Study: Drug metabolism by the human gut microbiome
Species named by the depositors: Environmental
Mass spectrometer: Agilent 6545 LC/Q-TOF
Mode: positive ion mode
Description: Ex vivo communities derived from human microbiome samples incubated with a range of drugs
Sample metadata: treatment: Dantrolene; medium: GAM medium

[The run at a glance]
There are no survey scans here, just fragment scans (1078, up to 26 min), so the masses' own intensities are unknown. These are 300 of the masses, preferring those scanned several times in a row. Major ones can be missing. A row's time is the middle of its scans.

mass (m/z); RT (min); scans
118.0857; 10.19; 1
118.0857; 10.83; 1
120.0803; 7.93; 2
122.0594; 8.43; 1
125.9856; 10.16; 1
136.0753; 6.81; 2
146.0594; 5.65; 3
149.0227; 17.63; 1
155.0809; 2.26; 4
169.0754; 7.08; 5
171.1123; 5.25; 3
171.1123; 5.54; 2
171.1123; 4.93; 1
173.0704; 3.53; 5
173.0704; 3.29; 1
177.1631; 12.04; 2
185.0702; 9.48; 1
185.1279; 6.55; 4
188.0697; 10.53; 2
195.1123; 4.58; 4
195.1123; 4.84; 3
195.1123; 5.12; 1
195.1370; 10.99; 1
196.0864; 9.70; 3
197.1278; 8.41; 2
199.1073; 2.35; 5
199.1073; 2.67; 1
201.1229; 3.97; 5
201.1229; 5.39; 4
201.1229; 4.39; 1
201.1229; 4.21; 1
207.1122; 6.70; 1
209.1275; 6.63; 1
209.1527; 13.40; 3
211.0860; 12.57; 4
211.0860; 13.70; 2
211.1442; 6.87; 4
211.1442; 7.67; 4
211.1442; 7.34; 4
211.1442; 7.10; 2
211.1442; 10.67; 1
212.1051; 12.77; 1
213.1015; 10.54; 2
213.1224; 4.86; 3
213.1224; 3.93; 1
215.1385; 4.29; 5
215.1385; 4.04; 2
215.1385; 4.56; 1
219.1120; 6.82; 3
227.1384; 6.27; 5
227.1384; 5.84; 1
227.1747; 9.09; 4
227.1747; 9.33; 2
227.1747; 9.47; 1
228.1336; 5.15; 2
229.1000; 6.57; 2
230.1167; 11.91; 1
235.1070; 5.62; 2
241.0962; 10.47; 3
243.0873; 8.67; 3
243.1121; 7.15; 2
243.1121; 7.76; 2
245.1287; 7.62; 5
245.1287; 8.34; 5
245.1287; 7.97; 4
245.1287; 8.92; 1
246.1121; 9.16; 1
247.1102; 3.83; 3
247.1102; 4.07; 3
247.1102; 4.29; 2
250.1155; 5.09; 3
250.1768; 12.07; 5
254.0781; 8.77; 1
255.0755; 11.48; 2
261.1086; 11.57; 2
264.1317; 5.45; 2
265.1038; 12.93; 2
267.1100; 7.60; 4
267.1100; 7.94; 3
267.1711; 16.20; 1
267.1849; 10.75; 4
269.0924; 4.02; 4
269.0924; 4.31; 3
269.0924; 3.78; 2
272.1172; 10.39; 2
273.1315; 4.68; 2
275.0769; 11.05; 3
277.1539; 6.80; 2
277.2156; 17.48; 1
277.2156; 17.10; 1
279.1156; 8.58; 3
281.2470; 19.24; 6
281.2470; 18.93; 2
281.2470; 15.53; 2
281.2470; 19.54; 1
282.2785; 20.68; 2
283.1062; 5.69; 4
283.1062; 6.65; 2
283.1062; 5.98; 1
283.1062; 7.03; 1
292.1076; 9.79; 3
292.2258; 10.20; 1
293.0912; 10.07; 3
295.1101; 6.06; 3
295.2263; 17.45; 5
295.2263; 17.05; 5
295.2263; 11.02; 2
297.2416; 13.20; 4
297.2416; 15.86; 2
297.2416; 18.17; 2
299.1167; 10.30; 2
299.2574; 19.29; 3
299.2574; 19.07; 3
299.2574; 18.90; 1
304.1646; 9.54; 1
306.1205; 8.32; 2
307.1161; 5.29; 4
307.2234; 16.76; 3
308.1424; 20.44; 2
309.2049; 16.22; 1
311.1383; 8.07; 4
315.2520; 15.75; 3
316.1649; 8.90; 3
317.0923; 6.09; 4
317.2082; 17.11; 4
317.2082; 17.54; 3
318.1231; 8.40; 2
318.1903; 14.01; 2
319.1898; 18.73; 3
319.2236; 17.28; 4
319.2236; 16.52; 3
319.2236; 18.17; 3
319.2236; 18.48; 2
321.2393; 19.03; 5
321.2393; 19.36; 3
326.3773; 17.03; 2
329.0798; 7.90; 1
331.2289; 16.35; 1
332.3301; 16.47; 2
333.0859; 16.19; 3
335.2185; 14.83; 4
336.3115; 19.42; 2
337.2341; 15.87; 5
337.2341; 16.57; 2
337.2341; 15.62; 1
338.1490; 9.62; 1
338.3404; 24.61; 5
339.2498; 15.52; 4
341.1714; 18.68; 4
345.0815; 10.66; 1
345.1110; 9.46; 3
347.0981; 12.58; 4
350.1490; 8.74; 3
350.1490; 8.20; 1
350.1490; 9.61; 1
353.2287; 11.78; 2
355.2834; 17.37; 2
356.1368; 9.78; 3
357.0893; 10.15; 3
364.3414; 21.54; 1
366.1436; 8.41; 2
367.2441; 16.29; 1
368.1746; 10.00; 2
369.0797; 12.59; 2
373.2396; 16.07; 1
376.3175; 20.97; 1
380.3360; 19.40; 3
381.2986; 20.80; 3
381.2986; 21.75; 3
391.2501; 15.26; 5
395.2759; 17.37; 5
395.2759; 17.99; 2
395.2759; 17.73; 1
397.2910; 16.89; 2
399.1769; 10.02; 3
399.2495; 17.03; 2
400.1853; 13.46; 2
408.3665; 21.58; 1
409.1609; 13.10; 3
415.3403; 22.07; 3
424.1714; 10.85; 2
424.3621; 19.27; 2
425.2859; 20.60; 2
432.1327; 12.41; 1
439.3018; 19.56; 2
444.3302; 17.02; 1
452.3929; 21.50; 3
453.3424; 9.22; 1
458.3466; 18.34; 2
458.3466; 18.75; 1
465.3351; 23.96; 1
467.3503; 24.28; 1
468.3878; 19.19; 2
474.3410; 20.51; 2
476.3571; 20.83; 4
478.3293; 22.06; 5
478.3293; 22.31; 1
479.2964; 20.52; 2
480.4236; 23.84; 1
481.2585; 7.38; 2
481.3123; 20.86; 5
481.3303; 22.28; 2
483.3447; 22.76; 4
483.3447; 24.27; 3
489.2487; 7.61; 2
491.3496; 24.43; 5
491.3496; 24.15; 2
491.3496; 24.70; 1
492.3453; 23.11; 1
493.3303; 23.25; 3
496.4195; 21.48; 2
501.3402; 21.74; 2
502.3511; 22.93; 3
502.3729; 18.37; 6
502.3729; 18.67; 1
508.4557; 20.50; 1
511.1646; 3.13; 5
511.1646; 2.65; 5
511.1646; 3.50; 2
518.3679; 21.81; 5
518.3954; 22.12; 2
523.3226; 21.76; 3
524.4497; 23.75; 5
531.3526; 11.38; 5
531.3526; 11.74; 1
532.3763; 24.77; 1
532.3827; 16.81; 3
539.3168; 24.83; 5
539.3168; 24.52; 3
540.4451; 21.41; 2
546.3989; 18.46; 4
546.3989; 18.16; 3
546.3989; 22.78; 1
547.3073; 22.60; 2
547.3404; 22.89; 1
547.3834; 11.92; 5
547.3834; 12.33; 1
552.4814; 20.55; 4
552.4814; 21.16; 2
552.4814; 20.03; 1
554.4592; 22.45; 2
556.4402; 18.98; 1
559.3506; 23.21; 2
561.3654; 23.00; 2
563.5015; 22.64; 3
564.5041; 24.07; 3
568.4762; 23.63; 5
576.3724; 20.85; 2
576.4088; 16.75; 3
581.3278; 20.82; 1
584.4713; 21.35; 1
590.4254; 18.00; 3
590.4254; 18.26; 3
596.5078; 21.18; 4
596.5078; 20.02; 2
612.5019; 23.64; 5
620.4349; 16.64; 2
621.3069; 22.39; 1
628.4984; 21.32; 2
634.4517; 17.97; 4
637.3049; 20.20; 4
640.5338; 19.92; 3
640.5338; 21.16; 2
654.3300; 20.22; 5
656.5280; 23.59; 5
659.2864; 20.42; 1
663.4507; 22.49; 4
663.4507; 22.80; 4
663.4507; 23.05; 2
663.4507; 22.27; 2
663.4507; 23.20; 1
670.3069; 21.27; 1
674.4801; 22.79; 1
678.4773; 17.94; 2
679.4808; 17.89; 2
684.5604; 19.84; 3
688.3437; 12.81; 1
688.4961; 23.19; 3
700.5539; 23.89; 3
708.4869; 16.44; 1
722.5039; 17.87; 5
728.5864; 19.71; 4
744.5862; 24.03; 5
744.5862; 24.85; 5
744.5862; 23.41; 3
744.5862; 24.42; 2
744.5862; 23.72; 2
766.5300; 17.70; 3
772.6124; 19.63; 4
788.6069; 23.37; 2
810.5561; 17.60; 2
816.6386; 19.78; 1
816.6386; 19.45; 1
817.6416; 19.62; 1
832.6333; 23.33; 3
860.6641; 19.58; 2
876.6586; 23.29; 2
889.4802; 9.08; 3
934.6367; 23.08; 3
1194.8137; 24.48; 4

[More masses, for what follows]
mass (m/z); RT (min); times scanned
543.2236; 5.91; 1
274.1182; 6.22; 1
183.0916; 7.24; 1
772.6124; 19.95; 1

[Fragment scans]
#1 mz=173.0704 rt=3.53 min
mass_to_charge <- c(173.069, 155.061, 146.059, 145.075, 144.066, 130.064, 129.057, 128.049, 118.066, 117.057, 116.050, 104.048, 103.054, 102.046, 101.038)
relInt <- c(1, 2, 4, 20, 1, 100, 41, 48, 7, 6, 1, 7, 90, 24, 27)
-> Tentatively quinoline-4-carboxamide, NC(=O)c1ccnc2ccccc12 (C10H8N2O, [M+H]+). Estimated probability 0.53.
Candidates for C10H8N2O [M+H]+, with the chance of each: quinoline-4-carboxamide, NC(=O)c1ccnc2ccccc12 (0.53); other (0.47)
Assigned peaks: 101.038 = C8H5+ (C2H4N2O lost); 103.054 = C8H7+ (C2H2N2O lost); 118.066 = C8H8N+ (C2HNO lost); 128.049 = C9H6N+ (CH3NO lost); 130.064 = C9H8N+ (HNCO lost); 145.075 = C9H9N2+ (CO lost); 146.059 = C9H8NO+ (HCN lost); 173.069 = C10H9N2O+ (precursor)

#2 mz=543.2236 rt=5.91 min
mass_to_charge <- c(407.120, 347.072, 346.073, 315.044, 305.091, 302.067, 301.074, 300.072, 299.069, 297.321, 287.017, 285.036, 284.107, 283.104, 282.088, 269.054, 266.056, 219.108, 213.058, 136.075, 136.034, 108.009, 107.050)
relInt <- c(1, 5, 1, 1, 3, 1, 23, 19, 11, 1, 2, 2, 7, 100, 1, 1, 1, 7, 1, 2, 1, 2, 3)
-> [2M+Na]+ of C14H16N2O3; probably cyclo(tyrosyl-prolyl), O=C1NC(Cc2ccc(O)cc2)C(=O)N2CCCC12 or a near isomer. Another ion of the same compound would help confirm this. Estimated probability 0.82.
Assigned peaks: 347.072 = C16H12N4NaO4+ (C12H20O2 lost)

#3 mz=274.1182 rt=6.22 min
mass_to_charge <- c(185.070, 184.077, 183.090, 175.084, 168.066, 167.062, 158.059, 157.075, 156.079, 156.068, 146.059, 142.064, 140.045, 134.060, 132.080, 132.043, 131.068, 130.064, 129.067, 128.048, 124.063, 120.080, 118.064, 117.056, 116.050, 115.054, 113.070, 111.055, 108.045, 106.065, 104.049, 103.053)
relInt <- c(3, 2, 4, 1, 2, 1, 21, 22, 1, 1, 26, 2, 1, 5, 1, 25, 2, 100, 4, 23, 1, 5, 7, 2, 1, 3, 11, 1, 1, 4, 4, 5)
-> Tentatively CC1NC(=O)C2CC3(O)c4ccccc4NC3N2C1=O or a related isomer (C14H15N3O3, [M+H]+). Estimated probability 0.52.
Candidates for C14H15N3O3 [M+H]+, with the chance of each: CC1NC(=O)C2CC3(O)c4ccccc4NC3N2C1=O (0.49); other (0.51)
Assigned peaks: 103.053 = C8H7+ (C6H9N3O3 lost); 104.049 = C7H6N+ (C7H10N2O3 lost); 106.065 = C7H8N+ (C7H8N2O3 lost); 113.070 = C5H9N2O+ (C9H7NO2 lost); 118.064 = C8H8N+ (C6H8N2O3 lost); 120.080 = C8H10N+ (C6H6N2O3 lost); 128.048 = C9H6N+ (C5H10N2O3 lost); 130.064 = C9H8N+ (C5H8N2O3 lost); 132.043 = C8H6NO+ (C6H10N2O2 lost); 134.060 = C8H8NO+ (C6H8N2O2 lost); 146.059 = C9H8NO+ (C5H8N2O2 lost); 157.075 = C10H9N2+ (C4H7NO3 lost); 158.059 = C10H8NO+ (C4H8N2O2 lost)

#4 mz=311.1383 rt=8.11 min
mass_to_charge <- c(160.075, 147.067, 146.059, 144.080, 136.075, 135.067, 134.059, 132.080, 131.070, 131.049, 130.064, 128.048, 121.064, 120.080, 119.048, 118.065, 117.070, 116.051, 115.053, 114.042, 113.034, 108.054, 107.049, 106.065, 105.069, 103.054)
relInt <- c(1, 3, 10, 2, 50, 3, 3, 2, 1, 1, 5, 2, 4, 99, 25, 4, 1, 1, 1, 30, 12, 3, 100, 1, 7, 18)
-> [M+H]+ of C18H18N2O3; probably cyclo(L-Tyr-Phe), O=C1NC(Cc2ccc(O)cc2)C(=O)NC1Cc1ccccc1 or a near isomer. Estimated probability 0.75.
Assigned peaks: 103.054 = C8H7+; 105.069 = C8H9+; 107.049 = C7H7O+; 113.034 = C4H5N2O2+ (C14H14O lost); 118.065 = C8H8N+ (C10H11NO3 lost); 119.048 = C8H7O+ (C10H12N2O2 lost); 120.080 = C8H10N+ (C10H9NO3 lost); 130.064 = C9H8N+ (C9H11NO3 lost); 136.075 = C8H10NO+ (C10H9NO2 lost); 146.059 = C9H8NO+ (C9H11NO2 lost)

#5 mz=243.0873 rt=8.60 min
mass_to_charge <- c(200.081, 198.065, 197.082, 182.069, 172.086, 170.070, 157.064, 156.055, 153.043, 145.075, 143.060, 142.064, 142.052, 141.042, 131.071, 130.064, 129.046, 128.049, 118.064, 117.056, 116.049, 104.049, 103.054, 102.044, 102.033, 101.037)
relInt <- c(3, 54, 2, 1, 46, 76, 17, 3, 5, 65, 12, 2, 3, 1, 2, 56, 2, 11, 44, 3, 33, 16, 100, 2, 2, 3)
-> [M+H]+, C12H10N4O2, Cc1cc2nc3nc(O)nc(O)c3nc2cc1C, lumichrome [level 2] Stereochemistry is not determined.
Assigned peaks: 103.054 = C8H7+ (C4H4N4O2 lost); 104.049 = C7H6N+ (C5H5N3O2 lost); 116.049 = C8H6N+ (C4H5N3O2 lost); 118.064 = C8H8N+ (C4H3N3O2 lost); 128.049 = C9H6N+ (C3H5N3O2 lost); 130.064 = C9H8N+ (C3H3N3O2 lost); 143.060 = C9H7N2+ (C3H4N2O2 lost); 145.075 = C9H9N2+ (C3H2N2O2 lost); 156.055 = C9H6N3+ (C3H5NO2 lost); 170.070 = C10H8N3+ (C2H3NO2 lost); 172.086 = C10H10N3+ (C2HNO2 lost); 182.069 = C11H8N3+ (CH3NO2 lost); 197.082 = C11H9N4+ (CH2O2 lost); 198.065 = C11H8N3O+ (CH3NO lost); 200.081 = C11H10N3O+ (HNCO lost)

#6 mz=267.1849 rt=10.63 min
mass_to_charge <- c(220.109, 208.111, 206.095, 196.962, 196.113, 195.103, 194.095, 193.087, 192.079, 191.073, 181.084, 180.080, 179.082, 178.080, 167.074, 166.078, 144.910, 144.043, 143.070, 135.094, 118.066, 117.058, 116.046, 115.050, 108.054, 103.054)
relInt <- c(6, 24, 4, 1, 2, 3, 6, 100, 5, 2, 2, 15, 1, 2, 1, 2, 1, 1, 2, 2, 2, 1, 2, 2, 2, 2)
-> desipramine, CNCCCN1c2ccccc2CCc2ccccc21 or a close isomer (C18H22N2, [M+H]+). Estimated probability 0.98.
Candidates for C18H22N2 [M+H]+, with the chance of each: desipramine, CNCCCN1c2ccccc2CCc2ccccc21 (0.14); other (0.86)
Assigned peaks: 180.080 = C13H10N+ (C5H13N lost); 194.095 = C14H12N+ (C4H11N lost); 208.111 = C15H14N+ (C3H9N lost)

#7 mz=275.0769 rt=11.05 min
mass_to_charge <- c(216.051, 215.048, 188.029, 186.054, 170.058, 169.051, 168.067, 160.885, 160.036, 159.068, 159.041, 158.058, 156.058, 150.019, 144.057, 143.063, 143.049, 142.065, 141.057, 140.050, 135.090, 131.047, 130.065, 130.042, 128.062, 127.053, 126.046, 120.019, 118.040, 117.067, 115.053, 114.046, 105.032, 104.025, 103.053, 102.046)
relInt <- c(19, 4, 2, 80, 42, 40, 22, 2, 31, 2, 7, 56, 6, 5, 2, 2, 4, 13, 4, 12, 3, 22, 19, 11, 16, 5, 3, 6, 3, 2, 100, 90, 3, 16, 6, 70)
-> Tentatively [(E)-[5-(4-nitrophenyl)furan-2-yl]methylideneamino]urea, NC(=O)NN=Cc1ccc(-c2ccc([N+](=O)[O-])cc2)o1 or a related isomer (C12H10N4O4, [M+H]+). Estimated probability 0.51. Likely class: Benzene and substituted derivatives.
Candidates for C12H10N4O4 [M+H]+, with the chance of each: [(E)-[5-(4-nitrophenyl)furan-2-yl]methylideneamino]urea, NC(=O)NN=Cc1ccc(-c2ccc([N+](=O)[O-])cc2)o1 (0.31); other (0.69)
Assigned peaks: 103.053 = C8H7+ (C4H4N4O4 lost); 115.053 = C9H7+ (C3H4N4O4 lost); 127.053 = C10H7+ (C2H4N4O4 lost); 130.065 = C9H8N+ (C3H3N3O4 lost); 140.050 = C10H6N+ (C2H5N3O4 lost); 142.065 = C10H8N+ (C2H3N3O4 lost); 143.049 = C10H7O+ (C2H4N4O3 lost); 150.019 = C7H4NO3+ (C5H7N3O lost); 158.058 = C10H8NO+ (C2H3N3O3 lost); 169.051 = C9H5N4+ (C3H6O4 lost); 170.058 = C11H8NO+ (CH3N3O3 lost); 186.054 = C11H8NO2+ (CH3N3O2 lost)

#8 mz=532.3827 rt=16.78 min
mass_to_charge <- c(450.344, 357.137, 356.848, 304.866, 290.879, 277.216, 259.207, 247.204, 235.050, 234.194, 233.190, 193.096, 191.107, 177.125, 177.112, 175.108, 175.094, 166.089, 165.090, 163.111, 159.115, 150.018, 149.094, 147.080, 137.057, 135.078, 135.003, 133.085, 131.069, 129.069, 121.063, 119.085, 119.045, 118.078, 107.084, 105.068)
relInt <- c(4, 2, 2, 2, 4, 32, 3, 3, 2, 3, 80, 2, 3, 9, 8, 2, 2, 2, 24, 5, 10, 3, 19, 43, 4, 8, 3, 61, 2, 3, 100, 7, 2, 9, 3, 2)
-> Tentatively CC(C)(C)CC(C)(C)c1ccc(OCCOCCOCCOCCOCCOCCOCCO)cc1 (C28H50O8, [M+NH4]+). Estimated probability 0.62.
Candidates for C28H50O8 [M+NH4]+, with the chance of each: CC(C)(C)CC(C)(C)c1ccc(OCCOCCOCCOCCOCCOCCOCCO)cc1 (0.62); CCCCCCCCc1ccc(OCCOCCOCCOCCOCCOCCOCCO)cc1 (0.07); other (0.31)
Assigned peaks: 119.085 = C9H11+; 121.063 = C8H9O+; 147.080 = C10H11O+; 149.094 = C10H13O+; 159.115 = C12H15+; 163.111 = C11H15O+; 165.090 = C10H13O2+; 177.125 = C12H17O+; 233.190 = C16H25O+; 277.216 = C18H29O2+

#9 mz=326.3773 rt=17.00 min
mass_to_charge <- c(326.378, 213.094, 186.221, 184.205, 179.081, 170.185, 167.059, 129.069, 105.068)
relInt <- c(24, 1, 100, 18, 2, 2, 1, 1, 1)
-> Didecyl-dimethylammonium, CCCCCCCCCC[N+](C)(C)CCCCCCCCCC or a close isomer (C22H48N, [M]+). Estimated probability 0.95. Likely class: Organonitrogen compounds.
Assigned peaks: 184.205 = C12H26N+ (C10H22 lost); 186.221 = C12H28N+ (C10H20 lost); 326.378 = C22H48N+ (precursor)

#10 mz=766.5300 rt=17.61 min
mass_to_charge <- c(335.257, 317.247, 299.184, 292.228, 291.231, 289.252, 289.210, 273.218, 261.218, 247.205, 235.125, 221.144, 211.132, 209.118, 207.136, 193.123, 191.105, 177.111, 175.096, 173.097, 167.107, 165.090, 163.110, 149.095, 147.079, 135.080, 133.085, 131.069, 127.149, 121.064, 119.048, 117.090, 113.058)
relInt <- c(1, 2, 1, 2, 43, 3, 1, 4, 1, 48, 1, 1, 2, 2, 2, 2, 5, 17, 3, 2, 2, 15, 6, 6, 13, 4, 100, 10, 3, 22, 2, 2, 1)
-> Tentatively CCCCCCCCCc1ccc(OCCOCCOCCOCCOCCOCCOCCOCCOCCOCCOCCOCCO)cc1 or a related isomer (C39H72O13, [M+NH4]+). Estimated probability 0.53.
Candidates for C39H72O13 [M+NH4]+, with the chance of each: CCCCCCCCCc1ccc(OCCOCCOCCOCCOCCOCCOCCOCCOCCOCCOCCOCCO)cc1 (0.36); CCC(C)CCC(CC)c1ccc(OCCOCCOCCOCCOCCOCCOCCOCCOCCOCCOCCOCCO)cc1 (0.04); CCCCCCC(C)(C)c1ccc(OCCOCCOCCOCCOCCOCCOCCOCCOCCOCCOCCOCCO)cc1 (0.03); other (0.57)
Assigned peaks: 121.064 = C8H9O+; 131.069 = C6H11O3+; 133.085 = C6H13O3+; 147.079 = C10H11O+; 149.095 = C10H13O+; 163.110 = C11H15O+; 165.090 = C10H13O2+; 177.111 = C8H17O4+; 191.105 = C12H15O2+; 247.205 = C17H27O+; 273.218 = C19H29O+; 291.231 = C19H31O2+

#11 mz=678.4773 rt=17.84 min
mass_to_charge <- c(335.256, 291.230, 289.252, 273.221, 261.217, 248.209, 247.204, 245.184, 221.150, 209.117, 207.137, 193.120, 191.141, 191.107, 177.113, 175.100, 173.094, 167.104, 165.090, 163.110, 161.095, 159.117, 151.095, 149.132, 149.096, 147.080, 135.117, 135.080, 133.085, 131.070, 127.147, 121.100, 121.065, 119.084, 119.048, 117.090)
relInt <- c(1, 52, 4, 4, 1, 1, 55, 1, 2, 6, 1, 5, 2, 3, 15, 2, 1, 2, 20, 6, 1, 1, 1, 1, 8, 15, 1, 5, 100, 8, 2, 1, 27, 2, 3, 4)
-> Tentatively CCCCCCCCCc1ccc(OCCOCCOCCOCCOCCOCCOCCOCCOCCOCCO)cc1 or a related isomer (C35H64O11, [M+NH4]+). Estimated probability 0.53.
Candidates for C35H64O11 [M+NH4]+, with the chance of each: CCCCCCCCCc1ccc(OCCOCCOCCOCCOCCOCCOCCOCCOCCOCCO)cc1 (0.30); CC(C)CC(C)CC(C)c1ccc(OCCOCCOCCOCCOCCOCCOCCOCCOCCOCCO)cc1 (0.06); CCC(C)CCC(CC)c1ccc(OCCOCCOCCOCCOCCOCCOCCOCCOCCOCCO)cc1 (0.06); CCCCCCC(C)(C)c1ccc(OCCOCCOCCOCCOCCOCCOCCOCCOCCOCCO)cc1 (0.04); CC(C)CCCCCCc1ccc(OCCOCCOCCOCCOCCOCCOCCOCCOCCOCCO)cc1 (0.03); other (0.51)
Assigned peaks: 121.065 = C8H9O+; 131.070 = C6H11O3+; 133.085 = C6H13O3+; 135.080 = C9H11O+; 147.080 = C10H11O+; 149.096 = C10H13O+; 163.110 = C11H15O+; 165.090 = C10H13O2+; 177.113 = C8H17O4+; 193.120 = C12H17O2+; 209.117 = C12H17O3+; 247.204 = C17H27O+; 289.252 = C20H33O+; 291.230 = C19H31O2+

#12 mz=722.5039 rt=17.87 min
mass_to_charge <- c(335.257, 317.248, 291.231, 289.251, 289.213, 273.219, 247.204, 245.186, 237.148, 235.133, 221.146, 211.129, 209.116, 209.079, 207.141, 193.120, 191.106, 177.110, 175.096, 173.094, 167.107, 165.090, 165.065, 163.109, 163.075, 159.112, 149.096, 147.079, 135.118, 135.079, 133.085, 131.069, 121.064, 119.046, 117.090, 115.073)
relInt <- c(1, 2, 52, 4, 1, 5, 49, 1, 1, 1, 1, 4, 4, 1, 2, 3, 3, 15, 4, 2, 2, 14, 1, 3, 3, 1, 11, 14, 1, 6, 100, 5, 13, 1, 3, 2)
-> Tentatively CCCCCCCCCc1ccc(OCCOCCOCCOCCOCCOCCOCCOCCOCCOCCOCCO)cc1 or a related isomer (C37H68O12, [M+NH4]+). Estimated probability 0.53. Likely class: Phenol ethers.
Candidates for C37H68O12 [M+NH4]+, with the chance of each: CCCCCCCCCc1ccc(OCCOCCOCCOCCOCCOCCOCCOCCOCCOCCOCCO)cc1 (0.39); CCCCCCC(C)(C)c1ccc(OCCOCCOCCOCCOCCOCCOCCOCCOCCOCCOCCO)cc1 (0.05); CCC(C)CCC(CC)c1ccc(OCCOCCOCCOCCOCCOCCOCCOCCOCCOCCOCCO)cc1 (0.05); CCCCCC(C)(CC)c1ccc(OCCOCCOCCOCCOCCOCCOCCOCCOCCOCCOCCO)cc1 (0.04); other (0.47)
Assigned peaks: 121.064 = C8H9O+; 131.069 = C6H11O3+; 133.085 = C6H13O3+; 135.079 = C9H11O+; 147.079 = C10H11O+; 149.096 = C10H13O+; 165.090 = C10H13O2+; 177.110 = C8H17O4+; 247.204 = C17H27O+; 273.219 = C19H29O+; 291.231 = C19H31O2+

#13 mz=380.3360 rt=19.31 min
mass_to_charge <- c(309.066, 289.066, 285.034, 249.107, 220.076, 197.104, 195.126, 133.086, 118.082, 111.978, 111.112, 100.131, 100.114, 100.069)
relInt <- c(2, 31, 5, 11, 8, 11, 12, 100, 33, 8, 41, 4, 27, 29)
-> [M+NH4]+ of C20H42O5; probably 3,6,9,12-Tetraoxatetracosan-1-ol, CCCCCCCCCCCCOCCOCCOCCOCCO or a near isomer. Much of the strong signal is not assigned to this ion.

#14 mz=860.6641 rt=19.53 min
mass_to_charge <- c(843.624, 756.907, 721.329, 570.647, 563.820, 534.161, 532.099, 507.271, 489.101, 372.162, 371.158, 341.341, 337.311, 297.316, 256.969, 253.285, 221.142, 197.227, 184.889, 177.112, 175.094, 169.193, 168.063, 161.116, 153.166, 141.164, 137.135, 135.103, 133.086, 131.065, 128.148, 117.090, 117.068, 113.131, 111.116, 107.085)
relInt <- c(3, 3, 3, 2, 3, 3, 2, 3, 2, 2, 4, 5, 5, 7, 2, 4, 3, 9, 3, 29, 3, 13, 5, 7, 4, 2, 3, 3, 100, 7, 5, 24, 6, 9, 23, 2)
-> Tentatively CCCCCCCCCCCCCCCCCCOCCOCCOCCOCCOCCOCCOCCOCCOCCOCCOCCOCCOCCO or a related isomer (C44H90O14, [M+NH4]+). Estimated probability 0.68.
Assigned peaks: 111.116 = C8H15+; 113.131 = C8H17+; 117.090 = C6H13O2+; 133.086 = C6H13O3+; 161.116 = C8H17O3+; 169.193 = C12H25+; 177.112 = C8H17O4+; 197.227 = C14H29+; 297.316 = C20H41O+; 337.311 = C22H41O2+; 341.341 = C22H45O2+

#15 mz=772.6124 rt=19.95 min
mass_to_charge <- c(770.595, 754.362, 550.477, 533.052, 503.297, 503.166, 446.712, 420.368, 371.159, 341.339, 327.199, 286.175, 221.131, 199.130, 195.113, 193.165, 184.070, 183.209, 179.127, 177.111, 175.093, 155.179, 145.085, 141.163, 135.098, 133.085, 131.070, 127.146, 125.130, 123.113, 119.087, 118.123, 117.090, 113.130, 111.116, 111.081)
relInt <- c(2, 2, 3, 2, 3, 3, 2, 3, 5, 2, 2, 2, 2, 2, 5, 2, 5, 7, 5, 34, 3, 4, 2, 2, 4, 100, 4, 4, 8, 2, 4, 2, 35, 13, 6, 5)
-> Tentatively CCCCCCCCCCCCCCCCCCOCCOCCOCCOCCOCCOCCOCCOCCOCCOCCOCCO or a related isomer (C40H82O12, [M+NH4]+). Estimated probability 0.55.
Assigned peaks: 111.081 = C7H11O+; 111.116 = C8H15+; 117.090 = C6H13O2+; 127.146 = C9H19+; 131.070 = C6H11O3+; 133.085 = C6H13O3+; 177.111 = C8H17O4+; 179.127 = C8H19O4+; 183.209 = C13H27+

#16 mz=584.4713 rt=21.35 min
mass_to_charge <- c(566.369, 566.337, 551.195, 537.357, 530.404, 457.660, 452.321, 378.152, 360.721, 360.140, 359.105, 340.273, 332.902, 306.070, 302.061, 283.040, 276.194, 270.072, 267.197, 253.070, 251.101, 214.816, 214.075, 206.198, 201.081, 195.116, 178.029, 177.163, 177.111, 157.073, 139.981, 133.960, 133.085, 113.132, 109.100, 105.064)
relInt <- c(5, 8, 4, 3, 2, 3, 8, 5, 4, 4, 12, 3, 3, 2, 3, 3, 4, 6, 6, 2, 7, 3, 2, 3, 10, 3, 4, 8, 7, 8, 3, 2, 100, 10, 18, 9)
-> Tentatively CCCCCCCCCCCCCCOCCOCCOCCOCCOCCOCCOCCOCCO or a related isomer (C30H62O9, [M+NH4]+). Estimated probability 0.68.
Assigned peaks: 109.100 = C8H13+; 113.132 = C8H17+; 133.085 = C6H13O3+; 177.111 = C8H17O4+; 177.163 = C13H21+

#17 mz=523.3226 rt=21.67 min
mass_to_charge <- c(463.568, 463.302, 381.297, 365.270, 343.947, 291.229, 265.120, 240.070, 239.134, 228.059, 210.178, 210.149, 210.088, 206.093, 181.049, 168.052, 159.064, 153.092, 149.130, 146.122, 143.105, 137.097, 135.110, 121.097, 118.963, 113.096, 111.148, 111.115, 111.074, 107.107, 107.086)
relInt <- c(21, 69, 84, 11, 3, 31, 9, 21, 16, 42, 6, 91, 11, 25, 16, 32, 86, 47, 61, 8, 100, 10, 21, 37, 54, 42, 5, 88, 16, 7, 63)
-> Tentatively 2,3-diacetyloxypropyl 10-acetyloxyoctadecanoate, CCCCCCCCC(CCCCCCCCC(=O)OCC(COC(C)=O)OC(C)=O)OC(C)=O or a related isomer (C27H48O8, [M+Na]+). Another ion of the same compound would help confirm this. Estimated probability 0.52.
Assigned peaks: 107.086 = C8H11+; 111.115 = C8H15+; 113.096 = C7H13O+; 143.105 = C8H15O2+; 159.064 = C7H11O4+; 181.049 = C9H9O4+; 365.270 = C22H37O4+ (C5H11NaO4 lost)

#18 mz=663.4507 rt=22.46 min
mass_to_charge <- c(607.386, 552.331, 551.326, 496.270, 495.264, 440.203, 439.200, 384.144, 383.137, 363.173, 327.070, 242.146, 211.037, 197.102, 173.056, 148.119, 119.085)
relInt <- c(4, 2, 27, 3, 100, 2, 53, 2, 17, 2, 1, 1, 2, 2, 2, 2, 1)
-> Level 2: Tris(2,4-di-tert-butylphenyl)phosphate | C42H63O4P | [M+H]+ | CC(C)(C)c1ccc(OP(=O)(Oc2ccc(C(C)(C)C)cc2C(C)(C)C)Oc2ccc(C(C)(C)C)cc2C(C)(C)C)c(C(C)(C)C)c1.
Assigned peaks: 383.137 = C22H24O4P+; 439.200 = C26H32O4P+; 495.264 = C30H40O4P+ (C12H24 lost); 551.326 = C34H48O4P+ (C8H16 lost); 607.386 = C38H56O4P+ (C4H8 lost)

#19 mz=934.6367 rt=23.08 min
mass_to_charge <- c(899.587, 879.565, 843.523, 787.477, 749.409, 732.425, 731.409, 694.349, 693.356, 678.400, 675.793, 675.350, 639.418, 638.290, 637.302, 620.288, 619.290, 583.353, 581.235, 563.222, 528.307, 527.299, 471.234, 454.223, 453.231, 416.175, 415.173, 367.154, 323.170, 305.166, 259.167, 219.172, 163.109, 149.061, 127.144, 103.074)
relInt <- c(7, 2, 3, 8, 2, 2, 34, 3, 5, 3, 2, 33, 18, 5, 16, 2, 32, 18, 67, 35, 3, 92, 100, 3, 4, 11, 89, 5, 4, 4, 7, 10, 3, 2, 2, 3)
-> Tentatively CC(C)(C)c1cc(CCC(=O)OCC(CO)(COC(=O)CCc2cc(C(C)(C)C)c(O)c(C(C)(C)C)c2)COC(=O)CCc2cc(C(C)(C)C)c(O)c(C(C)(C)C)c2)cc(C(C)(C)C)c1O (C56H84O10, [M+NH4]+). Estimated probability 0.69.
Candidates for C56H84O10 [M+NH4]+, with the chance of each: CC(C)(C)c1cc(CCC(=O)OCC(CO)(COC(=O)CCc2cc(C(C)(C)C)c(O)c(C(C)(C)C)c2)COC(=O)CCc2cc(C(C)(C)C)c(O)c(C(C)(C)C)c2)cc(C(C)(C)C)c1O (0.69); other (0.31)
Assigned peaks: 219.172 = C15H23O+; 259.167 = C17H23O2+; 415.173 = C23H27O7+; 471.234 = C27H35O7+; 527.299 = C31H43O7+; 581.235 = C32H37O10+; 637.302 = C36H45O10+; 638.290 = C35H44NO10+; 639.418 = C39H59O7+; 693.356 = C40H53O10+

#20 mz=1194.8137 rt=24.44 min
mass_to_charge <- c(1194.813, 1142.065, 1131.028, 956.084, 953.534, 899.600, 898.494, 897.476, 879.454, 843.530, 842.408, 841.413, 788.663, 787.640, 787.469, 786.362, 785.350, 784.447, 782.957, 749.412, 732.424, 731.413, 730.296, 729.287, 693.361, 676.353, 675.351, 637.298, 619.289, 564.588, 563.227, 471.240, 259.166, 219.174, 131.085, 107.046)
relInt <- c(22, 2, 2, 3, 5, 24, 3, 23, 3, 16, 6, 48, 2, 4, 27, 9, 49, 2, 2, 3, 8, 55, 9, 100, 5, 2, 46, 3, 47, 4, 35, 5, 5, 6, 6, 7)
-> Likely Antioxidant 1010, CC(C)(C)c1cc(CCC(=O)OCC(COC(=O)CCc2cc(C(C)(C)C)c(O)c(C(C)(C)C)c2)(COC(=O)CCc2cc(C(C)(C)C)c(O)c(C(C)(C)C)c2)COC(=O)CCc2cc(C(C)(C)C)c(O)c(C(C)(C)C)c2)cc(C(C)(C)C)c1O (C73H108O12, [M+NH4]+). Estimated probability 0.74.
Assigned peaks: 131.085 = C10H11+; 219.174 = C15H23O+; 259.166 = C17H23O2+; 471.240 = C20H39O12+; 675.351 = C40H51O9+; 693.361 = C40H53O10+; 729.287 = C41H45O12+; 731.413 = C44H59O9+; 785.350 = C45H53O12+; 787.469 = C48H67O9+; 841.413 = C49H61O12+; 842.408 = C48H60NO12+; 843.530 = C52H75O9+; 897.476 = C53H69O12+; 899.600 = C56H83O9+; 953.534 = C57H77O12+; 1194.813 = C73H112NO12+ (precursor)

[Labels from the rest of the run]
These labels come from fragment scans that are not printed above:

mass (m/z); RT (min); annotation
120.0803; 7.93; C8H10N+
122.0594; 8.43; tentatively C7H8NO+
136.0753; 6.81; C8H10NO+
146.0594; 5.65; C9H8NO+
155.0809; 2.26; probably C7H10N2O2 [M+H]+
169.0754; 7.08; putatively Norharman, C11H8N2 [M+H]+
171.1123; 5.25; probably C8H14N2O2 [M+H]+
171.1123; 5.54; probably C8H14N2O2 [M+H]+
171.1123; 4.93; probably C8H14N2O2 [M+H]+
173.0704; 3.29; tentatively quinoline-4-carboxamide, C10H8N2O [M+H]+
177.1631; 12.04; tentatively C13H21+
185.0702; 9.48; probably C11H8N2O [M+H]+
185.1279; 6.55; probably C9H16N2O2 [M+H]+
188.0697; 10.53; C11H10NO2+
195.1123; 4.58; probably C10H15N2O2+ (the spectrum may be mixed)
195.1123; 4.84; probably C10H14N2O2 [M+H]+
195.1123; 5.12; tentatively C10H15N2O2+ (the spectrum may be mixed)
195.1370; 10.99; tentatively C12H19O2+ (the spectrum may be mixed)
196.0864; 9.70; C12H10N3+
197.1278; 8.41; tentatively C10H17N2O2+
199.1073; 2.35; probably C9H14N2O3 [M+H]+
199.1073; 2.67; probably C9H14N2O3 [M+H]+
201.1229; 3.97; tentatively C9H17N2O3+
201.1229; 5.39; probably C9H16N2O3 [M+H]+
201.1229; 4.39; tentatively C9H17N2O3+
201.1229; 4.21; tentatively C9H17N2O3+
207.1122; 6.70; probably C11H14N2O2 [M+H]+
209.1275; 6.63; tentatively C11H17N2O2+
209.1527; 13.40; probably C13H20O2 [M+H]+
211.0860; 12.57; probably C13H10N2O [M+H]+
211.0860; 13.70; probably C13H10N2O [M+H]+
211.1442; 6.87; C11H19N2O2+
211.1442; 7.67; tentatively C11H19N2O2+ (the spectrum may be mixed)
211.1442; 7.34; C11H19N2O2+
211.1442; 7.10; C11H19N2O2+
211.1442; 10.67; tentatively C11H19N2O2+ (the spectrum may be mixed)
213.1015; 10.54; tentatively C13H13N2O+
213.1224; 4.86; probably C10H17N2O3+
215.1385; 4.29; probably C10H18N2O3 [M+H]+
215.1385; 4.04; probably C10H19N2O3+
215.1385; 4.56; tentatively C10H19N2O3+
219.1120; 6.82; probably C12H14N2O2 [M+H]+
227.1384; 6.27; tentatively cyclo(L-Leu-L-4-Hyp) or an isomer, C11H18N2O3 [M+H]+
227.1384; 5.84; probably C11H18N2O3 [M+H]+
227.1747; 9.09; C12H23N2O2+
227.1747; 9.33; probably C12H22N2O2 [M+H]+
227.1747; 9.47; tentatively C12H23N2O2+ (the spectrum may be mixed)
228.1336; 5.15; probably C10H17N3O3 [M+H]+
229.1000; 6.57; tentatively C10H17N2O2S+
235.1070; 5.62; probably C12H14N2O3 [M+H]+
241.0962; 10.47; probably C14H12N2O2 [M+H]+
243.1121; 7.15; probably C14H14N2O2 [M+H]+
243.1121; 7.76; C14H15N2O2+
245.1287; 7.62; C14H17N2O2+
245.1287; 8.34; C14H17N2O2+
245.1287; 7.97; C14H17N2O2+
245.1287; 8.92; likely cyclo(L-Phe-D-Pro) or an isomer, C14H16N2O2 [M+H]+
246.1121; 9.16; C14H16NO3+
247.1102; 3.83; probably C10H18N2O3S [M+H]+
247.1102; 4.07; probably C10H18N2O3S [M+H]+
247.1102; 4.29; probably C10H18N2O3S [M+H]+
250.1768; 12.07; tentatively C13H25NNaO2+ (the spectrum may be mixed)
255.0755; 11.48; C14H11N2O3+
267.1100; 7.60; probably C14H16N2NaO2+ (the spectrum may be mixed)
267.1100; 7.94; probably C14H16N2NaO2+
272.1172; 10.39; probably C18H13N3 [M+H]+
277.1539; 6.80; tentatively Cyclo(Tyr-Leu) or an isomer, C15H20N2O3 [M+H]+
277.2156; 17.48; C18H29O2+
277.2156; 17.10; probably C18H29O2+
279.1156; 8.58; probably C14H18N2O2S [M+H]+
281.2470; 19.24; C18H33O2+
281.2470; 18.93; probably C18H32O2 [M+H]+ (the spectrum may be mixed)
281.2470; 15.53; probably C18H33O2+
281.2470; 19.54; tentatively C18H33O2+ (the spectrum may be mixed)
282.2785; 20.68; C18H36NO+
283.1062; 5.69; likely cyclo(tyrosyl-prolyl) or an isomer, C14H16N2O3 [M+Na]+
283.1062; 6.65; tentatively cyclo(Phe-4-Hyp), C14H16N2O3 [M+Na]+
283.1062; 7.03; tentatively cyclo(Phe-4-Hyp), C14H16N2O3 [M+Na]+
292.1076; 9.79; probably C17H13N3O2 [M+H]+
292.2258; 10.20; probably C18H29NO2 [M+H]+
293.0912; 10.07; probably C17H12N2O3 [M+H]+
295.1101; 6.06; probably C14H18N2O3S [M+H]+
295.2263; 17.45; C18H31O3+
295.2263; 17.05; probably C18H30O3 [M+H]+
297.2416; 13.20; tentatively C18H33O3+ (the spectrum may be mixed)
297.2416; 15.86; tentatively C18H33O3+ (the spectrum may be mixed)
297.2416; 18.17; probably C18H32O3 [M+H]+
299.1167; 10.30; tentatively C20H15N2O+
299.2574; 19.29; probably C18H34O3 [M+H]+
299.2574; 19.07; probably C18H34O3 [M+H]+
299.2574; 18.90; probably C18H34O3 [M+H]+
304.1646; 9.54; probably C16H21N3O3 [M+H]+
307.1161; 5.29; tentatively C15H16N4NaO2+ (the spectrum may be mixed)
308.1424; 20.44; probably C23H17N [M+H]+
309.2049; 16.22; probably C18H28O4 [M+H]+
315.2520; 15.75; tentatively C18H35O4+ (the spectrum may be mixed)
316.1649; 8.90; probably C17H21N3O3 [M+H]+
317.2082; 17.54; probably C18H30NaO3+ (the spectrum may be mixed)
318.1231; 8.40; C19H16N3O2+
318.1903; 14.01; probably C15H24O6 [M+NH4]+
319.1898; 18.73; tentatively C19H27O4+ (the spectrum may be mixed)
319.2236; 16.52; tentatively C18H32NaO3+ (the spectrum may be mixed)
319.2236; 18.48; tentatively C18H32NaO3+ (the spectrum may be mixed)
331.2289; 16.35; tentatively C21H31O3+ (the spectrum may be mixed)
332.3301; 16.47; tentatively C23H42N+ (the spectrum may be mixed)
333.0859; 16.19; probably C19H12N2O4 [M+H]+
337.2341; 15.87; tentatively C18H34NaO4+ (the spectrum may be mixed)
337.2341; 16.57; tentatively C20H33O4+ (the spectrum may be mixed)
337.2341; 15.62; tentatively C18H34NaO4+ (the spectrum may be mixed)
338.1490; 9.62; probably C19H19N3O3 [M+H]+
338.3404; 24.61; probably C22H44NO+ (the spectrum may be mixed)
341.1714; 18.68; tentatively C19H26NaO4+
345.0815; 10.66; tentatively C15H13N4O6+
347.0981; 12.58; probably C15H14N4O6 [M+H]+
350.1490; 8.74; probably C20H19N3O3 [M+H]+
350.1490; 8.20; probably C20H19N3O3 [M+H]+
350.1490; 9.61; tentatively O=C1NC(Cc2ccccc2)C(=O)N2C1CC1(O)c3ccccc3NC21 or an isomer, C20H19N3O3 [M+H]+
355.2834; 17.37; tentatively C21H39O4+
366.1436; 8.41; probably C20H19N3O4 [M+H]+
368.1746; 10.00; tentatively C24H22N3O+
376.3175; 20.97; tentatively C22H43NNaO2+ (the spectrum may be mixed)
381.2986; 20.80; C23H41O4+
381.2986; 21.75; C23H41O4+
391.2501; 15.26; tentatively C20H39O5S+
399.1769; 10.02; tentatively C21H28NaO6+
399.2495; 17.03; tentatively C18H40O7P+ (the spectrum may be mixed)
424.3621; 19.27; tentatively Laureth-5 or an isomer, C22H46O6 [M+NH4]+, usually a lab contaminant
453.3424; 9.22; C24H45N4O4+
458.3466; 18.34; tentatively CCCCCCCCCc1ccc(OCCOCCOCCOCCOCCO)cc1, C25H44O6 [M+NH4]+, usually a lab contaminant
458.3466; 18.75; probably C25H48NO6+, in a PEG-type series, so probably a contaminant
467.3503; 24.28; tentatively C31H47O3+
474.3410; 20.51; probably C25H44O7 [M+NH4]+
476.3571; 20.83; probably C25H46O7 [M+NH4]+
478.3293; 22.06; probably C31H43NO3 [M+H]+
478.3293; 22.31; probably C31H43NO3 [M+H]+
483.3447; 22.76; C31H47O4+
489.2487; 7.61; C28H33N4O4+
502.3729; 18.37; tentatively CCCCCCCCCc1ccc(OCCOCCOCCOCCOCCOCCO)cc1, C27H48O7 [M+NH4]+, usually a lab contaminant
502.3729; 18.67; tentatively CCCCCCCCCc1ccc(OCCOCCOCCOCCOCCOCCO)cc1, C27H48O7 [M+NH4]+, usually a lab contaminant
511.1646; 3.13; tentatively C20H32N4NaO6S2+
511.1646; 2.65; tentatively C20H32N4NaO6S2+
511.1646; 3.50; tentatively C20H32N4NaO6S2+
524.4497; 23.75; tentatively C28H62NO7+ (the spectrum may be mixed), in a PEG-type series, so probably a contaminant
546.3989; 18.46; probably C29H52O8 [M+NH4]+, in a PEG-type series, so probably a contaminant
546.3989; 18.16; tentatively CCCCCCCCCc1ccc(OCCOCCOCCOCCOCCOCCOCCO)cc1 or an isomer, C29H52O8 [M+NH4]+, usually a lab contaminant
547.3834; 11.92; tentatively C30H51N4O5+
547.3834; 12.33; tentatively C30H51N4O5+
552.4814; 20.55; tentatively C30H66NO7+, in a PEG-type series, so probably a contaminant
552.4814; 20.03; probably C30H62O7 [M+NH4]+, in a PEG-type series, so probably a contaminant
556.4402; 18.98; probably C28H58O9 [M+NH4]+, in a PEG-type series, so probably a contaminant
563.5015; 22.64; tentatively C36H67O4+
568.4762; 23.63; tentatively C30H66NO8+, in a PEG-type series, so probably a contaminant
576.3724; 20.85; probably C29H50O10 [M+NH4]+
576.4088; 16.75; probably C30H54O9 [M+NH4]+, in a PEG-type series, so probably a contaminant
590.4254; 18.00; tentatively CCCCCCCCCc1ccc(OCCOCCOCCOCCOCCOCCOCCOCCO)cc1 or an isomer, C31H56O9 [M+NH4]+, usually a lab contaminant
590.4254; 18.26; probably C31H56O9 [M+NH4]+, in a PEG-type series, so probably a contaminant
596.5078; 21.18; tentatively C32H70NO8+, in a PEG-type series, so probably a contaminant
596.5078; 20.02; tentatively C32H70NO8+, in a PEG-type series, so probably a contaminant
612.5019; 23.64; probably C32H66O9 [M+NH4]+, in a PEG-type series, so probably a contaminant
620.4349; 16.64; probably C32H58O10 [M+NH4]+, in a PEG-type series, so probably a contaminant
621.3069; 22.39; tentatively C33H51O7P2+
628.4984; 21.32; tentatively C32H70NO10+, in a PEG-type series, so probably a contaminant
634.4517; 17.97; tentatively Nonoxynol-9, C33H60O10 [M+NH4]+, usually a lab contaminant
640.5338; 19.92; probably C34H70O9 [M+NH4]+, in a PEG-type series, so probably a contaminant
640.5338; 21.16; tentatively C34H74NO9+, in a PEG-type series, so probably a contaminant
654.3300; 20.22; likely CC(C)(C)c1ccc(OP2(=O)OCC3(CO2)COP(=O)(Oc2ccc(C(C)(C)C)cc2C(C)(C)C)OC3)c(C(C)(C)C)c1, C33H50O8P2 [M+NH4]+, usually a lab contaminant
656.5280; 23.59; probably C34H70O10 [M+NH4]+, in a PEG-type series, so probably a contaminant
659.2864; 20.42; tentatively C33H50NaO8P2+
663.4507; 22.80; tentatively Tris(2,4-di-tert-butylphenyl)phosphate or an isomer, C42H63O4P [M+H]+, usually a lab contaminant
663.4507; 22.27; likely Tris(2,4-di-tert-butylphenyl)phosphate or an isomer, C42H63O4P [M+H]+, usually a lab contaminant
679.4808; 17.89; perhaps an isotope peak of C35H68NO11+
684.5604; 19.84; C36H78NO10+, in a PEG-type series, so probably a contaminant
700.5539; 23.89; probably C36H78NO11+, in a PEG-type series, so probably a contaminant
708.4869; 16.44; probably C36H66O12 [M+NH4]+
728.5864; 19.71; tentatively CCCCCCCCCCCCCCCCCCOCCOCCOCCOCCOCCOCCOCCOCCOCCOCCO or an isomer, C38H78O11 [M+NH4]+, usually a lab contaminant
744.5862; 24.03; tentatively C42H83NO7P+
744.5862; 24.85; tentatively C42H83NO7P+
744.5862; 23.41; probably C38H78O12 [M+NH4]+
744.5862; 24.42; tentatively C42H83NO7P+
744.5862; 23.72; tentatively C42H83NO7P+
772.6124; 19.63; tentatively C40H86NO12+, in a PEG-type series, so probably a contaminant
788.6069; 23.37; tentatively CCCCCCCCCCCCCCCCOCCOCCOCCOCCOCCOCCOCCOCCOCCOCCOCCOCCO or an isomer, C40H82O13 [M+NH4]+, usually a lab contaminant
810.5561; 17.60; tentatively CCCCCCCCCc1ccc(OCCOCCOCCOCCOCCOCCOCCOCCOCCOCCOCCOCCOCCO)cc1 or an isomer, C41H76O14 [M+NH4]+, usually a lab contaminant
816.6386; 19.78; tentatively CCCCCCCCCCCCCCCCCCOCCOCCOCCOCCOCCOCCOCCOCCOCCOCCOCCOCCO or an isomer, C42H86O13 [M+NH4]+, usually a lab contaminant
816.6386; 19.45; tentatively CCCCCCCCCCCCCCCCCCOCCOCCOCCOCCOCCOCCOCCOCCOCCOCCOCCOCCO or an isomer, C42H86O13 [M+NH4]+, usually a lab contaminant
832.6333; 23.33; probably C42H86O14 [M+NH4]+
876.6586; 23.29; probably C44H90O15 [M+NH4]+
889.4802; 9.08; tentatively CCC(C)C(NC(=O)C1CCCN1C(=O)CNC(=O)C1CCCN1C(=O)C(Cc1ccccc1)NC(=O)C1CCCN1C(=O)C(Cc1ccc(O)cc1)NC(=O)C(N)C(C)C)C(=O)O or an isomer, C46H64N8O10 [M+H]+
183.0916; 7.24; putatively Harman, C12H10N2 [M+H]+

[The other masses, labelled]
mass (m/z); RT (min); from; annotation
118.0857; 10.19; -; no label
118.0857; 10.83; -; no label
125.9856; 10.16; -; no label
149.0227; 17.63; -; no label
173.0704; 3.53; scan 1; tentatively quinoline-4-carboxamide, C10H8N2O [M+H]+
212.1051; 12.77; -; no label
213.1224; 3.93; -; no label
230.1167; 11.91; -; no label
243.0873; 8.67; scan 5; putatively lumichrome, C12H10N4O2 [M+H]+
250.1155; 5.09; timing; probably [M+Na]+ of the molecule that gives 228.1336 (C10H17N3O3)
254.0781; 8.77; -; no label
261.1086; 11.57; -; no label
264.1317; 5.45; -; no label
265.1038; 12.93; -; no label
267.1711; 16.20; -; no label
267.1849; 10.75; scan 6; desipramine or an isomer, C18H22N2 [M+H]+
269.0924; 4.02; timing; probably [M+Na]+ of the molecule that gives 247.1102 (C10H18N2O3S)
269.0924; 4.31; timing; probably [M+Na]+ of the molecule that gives 247.1102 (C10H18N2O3S)
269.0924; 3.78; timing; probably [M+Na]+ of the molecule that gives 247.1102 (C10H18N2O3S)
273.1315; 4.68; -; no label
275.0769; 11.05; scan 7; tentatively [(E)-[5-(4-nitrophenyl)furan-2-yl]methylideneamino]urea or an isomer, C12H10N4O4 [M+H]+
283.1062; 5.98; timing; probably [M+Na]+ of the molecule that gives 543.2236 (likely cyclo(tyrosyl-prolyl) or an isomer)
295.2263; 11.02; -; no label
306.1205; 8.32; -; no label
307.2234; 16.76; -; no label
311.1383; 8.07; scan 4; likely cyclo(L-Tyr-Phe) or an isomer, C18H18N2O3 [M+H]+
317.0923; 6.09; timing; probably [M+Na]+ of the molecule that gives 295.1101 (C14H18N2O3S)
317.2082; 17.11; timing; probably [M+Na]+ of the molecule that gives 295.2263 (C18H30O3)
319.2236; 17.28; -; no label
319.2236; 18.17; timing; probably [M+Na]+ of the molecule that gives 297.2416 (C18H32O3)
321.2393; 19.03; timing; probably [M+Na]+ of the molecule that gives 299.2574 (C18H34O3)
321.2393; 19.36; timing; probably [M+Na]+ of the molecule that gives 299.2574 (C18H34O3)
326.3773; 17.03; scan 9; Didecyl-dimethylammonium or an isomer, C22H48N [M]+, usually a lab contaminant
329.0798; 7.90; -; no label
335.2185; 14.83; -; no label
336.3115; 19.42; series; probably a PEG-type polymer or detergent, in a series 44.026 Da apart in neutral mass
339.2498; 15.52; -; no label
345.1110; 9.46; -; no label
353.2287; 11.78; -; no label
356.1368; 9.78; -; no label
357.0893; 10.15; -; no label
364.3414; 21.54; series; probably a PEG-type polymer or detergent, in a series 44.026 Da apart in neutral mass
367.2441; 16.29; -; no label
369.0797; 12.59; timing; probably [M+Na]+ of the molecule that gives 347.0981 (C15H14N4O6)
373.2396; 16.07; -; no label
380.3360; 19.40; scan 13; likely 3,6,9,12-Tetraoxatetracosan-1-ol or an isomer, C20H42O5 [M+NH4]+ (the spectrum may be mixed), usually a lab contaminant
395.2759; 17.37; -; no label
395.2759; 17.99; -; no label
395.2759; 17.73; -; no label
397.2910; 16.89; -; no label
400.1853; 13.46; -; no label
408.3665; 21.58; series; probably a PEG-type polymer or detergent, in a series 44.026 Da apart in neutral mass
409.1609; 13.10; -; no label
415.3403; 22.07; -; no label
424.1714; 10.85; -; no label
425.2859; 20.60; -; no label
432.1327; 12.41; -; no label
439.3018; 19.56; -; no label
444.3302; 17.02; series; probably a PEG-type polymer or detergent, in a series 44.026 Da apart in neutral mass
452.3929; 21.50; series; probably a PEG-type polymer or detergent, in a series 44.026 Da apart in neutral mass
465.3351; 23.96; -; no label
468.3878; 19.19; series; probably a PEG-type polymer or detergent, in a series 44.026 Da apart in neutral mass
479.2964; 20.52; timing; probably [M+Na]+ of the molecule that gives 474.3410 (C25H44O7)
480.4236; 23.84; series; probably a PEG-type polymer or detergent, in a series 44.026 Da apart in neutral mass
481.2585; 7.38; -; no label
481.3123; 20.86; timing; probably [M+Na]+ of the molecule that gives 476.3571 (C25H46O7)
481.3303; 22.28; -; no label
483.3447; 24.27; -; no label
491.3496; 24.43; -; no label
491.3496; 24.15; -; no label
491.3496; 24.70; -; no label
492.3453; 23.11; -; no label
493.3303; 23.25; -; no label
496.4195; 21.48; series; probably a PEG-type polymer or detergent, in a series 44.026 Da apart in neutral mass
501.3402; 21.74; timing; probably [M+H]+ of the molecule that gives 523.3226 (C27H48O8)
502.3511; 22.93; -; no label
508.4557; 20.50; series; probably a PEG-type polymer or detergent, in a series 44.026 Da apart in neutral mass
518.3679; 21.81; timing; probably [M+NH4]+ of the molecule that gives 523.3226 (C27H48O8)
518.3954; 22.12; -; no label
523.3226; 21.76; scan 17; tentatively 2,3-diacetyloxypropyl 10-acetyloxyoctadecanoate or an isomer, C27H48O8 [M+Na]+
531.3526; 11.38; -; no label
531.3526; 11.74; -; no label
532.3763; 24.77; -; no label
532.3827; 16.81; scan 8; tentatively CC(C)(C)CC(C)(C)c1ccc(OCCOCCOCCOCCOCCOCCOCCO)cc1, C28H50O8 [M+NH4]+, usually a lab contaminant
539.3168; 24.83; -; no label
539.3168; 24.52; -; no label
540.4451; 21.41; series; probably a PEG-type polymer or detergent, in a series 44.026 Da apart in neutral mass
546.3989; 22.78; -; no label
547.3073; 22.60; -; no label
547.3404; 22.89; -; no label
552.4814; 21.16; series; probably a PEG-type polymer or detergent, in a series 44.026 Da apart in neutral mass
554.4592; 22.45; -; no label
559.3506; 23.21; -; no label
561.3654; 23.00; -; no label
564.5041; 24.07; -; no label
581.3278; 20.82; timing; probably [M+Na]+ of the molecule that gives 576.3724 (C29H50O10)
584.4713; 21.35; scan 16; tentatively CCCCCCCCCCCCCCOCCOCCOCCOCCOCCOCCOCCOCCO or an isomer, C30H62O9 [M+NH4]+, usually a lab contaminant
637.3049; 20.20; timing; probably [M+H]+ of the molecule that gives 654.3300 (C33H50O8P2), usually a lab contaminant
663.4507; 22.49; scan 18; putatively Tris(2,4-di-tert-butylphenyl)phosphate, C42H63O4P [M+H]+, usually a lab contaminant
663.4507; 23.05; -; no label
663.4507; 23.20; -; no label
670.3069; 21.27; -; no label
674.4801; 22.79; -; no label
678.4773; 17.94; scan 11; tentatively CCCCCCCCCc1ccc(OCCOCCOCCOCCOCCOCCOCCOCCOCCOCCO)cc1 or an isomer, C35H64O11 [M+NH4]+, usually a lab contaminant
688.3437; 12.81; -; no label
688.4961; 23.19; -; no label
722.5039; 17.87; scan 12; tentatively CCCCCCCCCc1ccc(OCCOCCOCCOCCOCCOCCOCCOCCOCCOCCOCCO)cc1 or an isomer, C37H68O12 [M+NH4]+, usually a lab contaminant
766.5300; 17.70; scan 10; tentatively CCCCCCCCCc1ccc(OCCOCCOCCOCCOCCOCCOCCOCCOCCOCCOCCOCCO)cc1 or an isomer, C39H72O13 [M+NH4]+, usually a lab contaminant
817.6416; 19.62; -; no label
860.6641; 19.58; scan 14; tentatively CCCCCCCCCCCCCCCCCCOCCOCCOCCOCCOCCOCCOCCOCCOCCOCCOCCOCCOCCO or an isomer, C44H90O14 [M+NH4]+, usually a lab contaminant
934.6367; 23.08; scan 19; tentatively CC(C)(C)c1cc(CCC(=O)OCC(CO)(COC(=O)CCc2cc(C(C)(C)C)c(O)c(C(C)(C)C)c2)COC(=O)CCc2cc(C(C)(C)C)c(O)c(C(C)(C)C)c2)cc(C(C)(C)C)c1O, C56H84O10 [M+NH4]+, usually a lab contaminant
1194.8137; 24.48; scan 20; likely Antioxidant 1010, C73H108O12 [M+NH4]+, usually a lab contaminant
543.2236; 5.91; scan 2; likely cyclo(tyrosyl-prolyl) or an isomer, C14H16N2O3 [2M+Na]+
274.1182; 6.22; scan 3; tentatively CC1NC(=O)C2CC3(O)c4ccccc4NC3N2C1=O or an isomer, C14H15N3O3 [M+H]+
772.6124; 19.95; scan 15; tentatively CCCCCCCCCCCCCCCCCCOCCOCCOCCOCCOCCOCCOCCOCCOCCOCCOCCO or an isomer, C40H82O12 [M+NH4]+, usually a lab contaminant

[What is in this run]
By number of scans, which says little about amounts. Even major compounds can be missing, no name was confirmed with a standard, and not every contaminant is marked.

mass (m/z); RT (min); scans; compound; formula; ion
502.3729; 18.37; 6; tentatively CCCCCCCCCc1ccc(OCCOCCOCCOCCOCCOCCO)cc1, usually a lab contaminant; C27H48O7; [M+NH4]+
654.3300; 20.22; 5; likely CC(C)(C)c1ccc(OP2(=O)OCC3(CO2)COP(=O)(Oc2ccc(C(C)(C)C)cc2C(C)(C)C)OC3)c(C(C)(C)C)c1, usually a lab contaminant; C33H50O8P2; [M+NH4]+
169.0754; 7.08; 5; putatively Norharman; C11H8N2; [M+H]+
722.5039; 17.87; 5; tentatively CCCCCCCCCc1ccc(OCCOCCOCCOCCOCCOCCOCCOCCOCCOCCOCCO)cc1 or an isomer, usually a lab contaminant; C37H68O12; [M+NH4]+
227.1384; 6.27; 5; tentatively cyclo(L-Leu-L-4-Hyp) or an isomer; C11H18N2O3; [M+H]+
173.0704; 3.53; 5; tentatively quinoline-4-carboxamide; C10H8N2O; [M+H]+
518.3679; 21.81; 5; tentatively 2,3-diacetyloxypropyl 10-acetyloxyoctadecanoate or an isomer; C27H48O8; probably [M+NH4]+
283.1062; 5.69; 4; likely cyclo(tyrosyl-prolyl) or an isomer; C14H16N2O3; [M+Na]+
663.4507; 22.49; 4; putatively Tris(2,4-di-tert-butylphenyl)phosphate, usually a lab contaminant; C42H63O4P; [M+H]+
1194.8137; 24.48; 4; likely Antioxidant 1010, usually a lab contaminant; C73H108O12; [M+NH4]+
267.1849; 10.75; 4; desipramine or an isomer; C18H22N2; [M+H]+
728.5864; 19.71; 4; tentatively CCCCCCCCCCCCCCCCCCOCCOCCOCCOCCOCCOCCOCCOCCOCCOCCO or an isomer, usually a lab contaminant; C38H78O11; [M+NH4]+
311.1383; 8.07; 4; likely cyclo(L-Tyr-Phe) or an isomer; C18H18N2O3; [M+H]+
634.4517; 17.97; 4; tentatively Nonoxynol-9, usually a lab contaminant; C33H60O10; [M+NH4]+
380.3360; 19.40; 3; likely 3,6,9,12-Tetraoxatetracosan-1-ol or an isomer (the spectrum may be mixed), usually a lab contaminant; C20H42O5; [M+NH4]+
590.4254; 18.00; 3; tentatively CCCCCCCCCc1ccc(OCCOCCOCCOCCOCCOCCOCCOCCO)cc1 or an isomer, usually a lab contaminant; C31H56O9; [M+NH4]+
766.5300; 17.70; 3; tentatively CCCCCCCCCc1ccc(OCCOCCOCCOCCOCCOCCOCCOCCOCCOCCOCCOCCO)cc1 or an isomer, usually a lab contaminant; C39H72O13; [M+NH4]+
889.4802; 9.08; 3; tentatively CCC(C)C(NC(=O)C1CCCN1C(=O)CNC(=O)C1CCCN1C(=O)C(Cc1ccccc1)NC(=O)C1CCCN1C(=O)C(Cc1ccc(O)cc1)NC(=O)C(N)C(C)C)C(=O)O or an isomer; C46H64N8O10; [M+H]+
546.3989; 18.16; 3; tentatively CCCCCCCCCc1ccc(OCCOCCOCCOCCOCCOCCOCCO)cc1 or an isomer, usually a lab contaminant; C29H52O8; [M+NH4]+
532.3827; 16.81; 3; tentatively CC(C)(C)CC(C)(C)c1ccc(OCCOCCOCCOCCOCCOCCOCCO)cc1, usually a lab contaminant; C28H50O8; [M+NH4]+
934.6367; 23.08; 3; tentatively CC(C)(C)c1cc(CCC(=O)OCC(CO)(COC(=O)CCc2cc(C(C)(C)C)c(O)c(C(C)(C)C)c2)COC(=O)CCc2cc(C(C)(C)C)c(O)c(C(C)(C)C)c2)cc(C(C)(C)C)c1O, usually a lab contaminant; C56H84O10; [M+NH4]+
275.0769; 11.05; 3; tentatively [(E)-[5-(4-nitrophenyl)furan-2-yl]methylideneamino]urea or an isomer; C12H10N4O4; [M+H]+
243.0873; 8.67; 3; putatively lumichrome; C12H10N4O2; [M+H]+
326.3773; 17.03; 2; Didecyl-dimethylammonium or an isomer, usually a lab contaminant; C22H48N; [M]+
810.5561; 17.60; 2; tentatively CCCCCCCCCc1ccc(OCCOCCOCCOCCOCCOCCOCCOCCOCCOCCOCCOCCOCCO)cc1 or an isomer, usually a lab contaminant; C41H76O14; [M+NH4]+
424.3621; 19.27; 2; tentatively Laureth-5 or an isomer, usually a lab contaminant; C22H46O6; [M+NH4]+
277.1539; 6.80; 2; tentatively Cyclo(Tyr-Leu) or an isomer; C15H20N2O3; [M+H]+
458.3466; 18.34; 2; tentatively CCCCCCCCCc1ccc(OCCOCCOCCOCCOCCO)cc1, usually a lab contaminant; C25H44O6; [M+NH4]+
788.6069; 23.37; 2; tentatively CCCCCCCCCCCCCCCCOCCOCCOCCOCCOCCOCCOCCOCCOCCOCCOCCOCCO or an isomer, usually a lab contaminant; C40H82O13; [M+NH4]+
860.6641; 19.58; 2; tentatively CCCCCCCCCCCCCCCCCCOCCOCCOCCOCCOCCOCCOCCOCCOCCOCCOCCOCCOCCO or an isomer, usually a lab contaminant; C44H90O14; [M+NH4]+
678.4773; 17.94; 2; tentatively CCCCCCCCCc1ccc(OCCOCCOCCOCCOCCOCCOCCOCCOCCOCCO)cc1 or an isomer, usually a lab contaminant; C35H64O11; [M+NH4]+
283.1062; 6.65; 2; tentatively cyclo(Phe-4-Hyp); C14H16N2O3; [M+Na]+
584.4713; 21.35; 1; tentatively CCCCCCCCCCCCCCOCCOCCOCCOCCOCCOCCOCCOCCO or an isomer, usually a lab contaminant; C30H62O9; [M+NH4]+
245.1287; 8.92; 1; likely cyclo(L-Phe-D-Pro) or an isomer; C14H16N2O2; [M+H]+
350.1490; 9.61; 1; tentatively O=C1NC(Cc2ccccc2)C(=O)N2C1CC1(O)c3ccccc3NC21 or an isomer; C20H19N3O3; [M+H]+
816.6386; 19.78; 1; tentatively CCCCCCCCCCCCCCCCCCOCCOCCOCCOCCOCCOCCOCCOCCOCCOCCOCCOCCO or an isomer, usually a lab contaminant; C42H86O13; [M+NH4]+
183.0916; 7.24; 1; putatively Harman; C12H10N2; [M+H]+
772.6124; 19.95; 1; tentatively CCCCCCCCCCCCCCCCCCOCCOCCOCCOCCOCCOCCOCCOCCOCCOCCOCCO or an isomer, usually a lab contaminant; C40H82O12; [M+NH4]+
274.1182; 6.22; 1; tentatively CC1NC(=O)C2CC3(O)c4ccccc4NC3N2C1=O or an isomer; C14H15N3O3; [M+H]+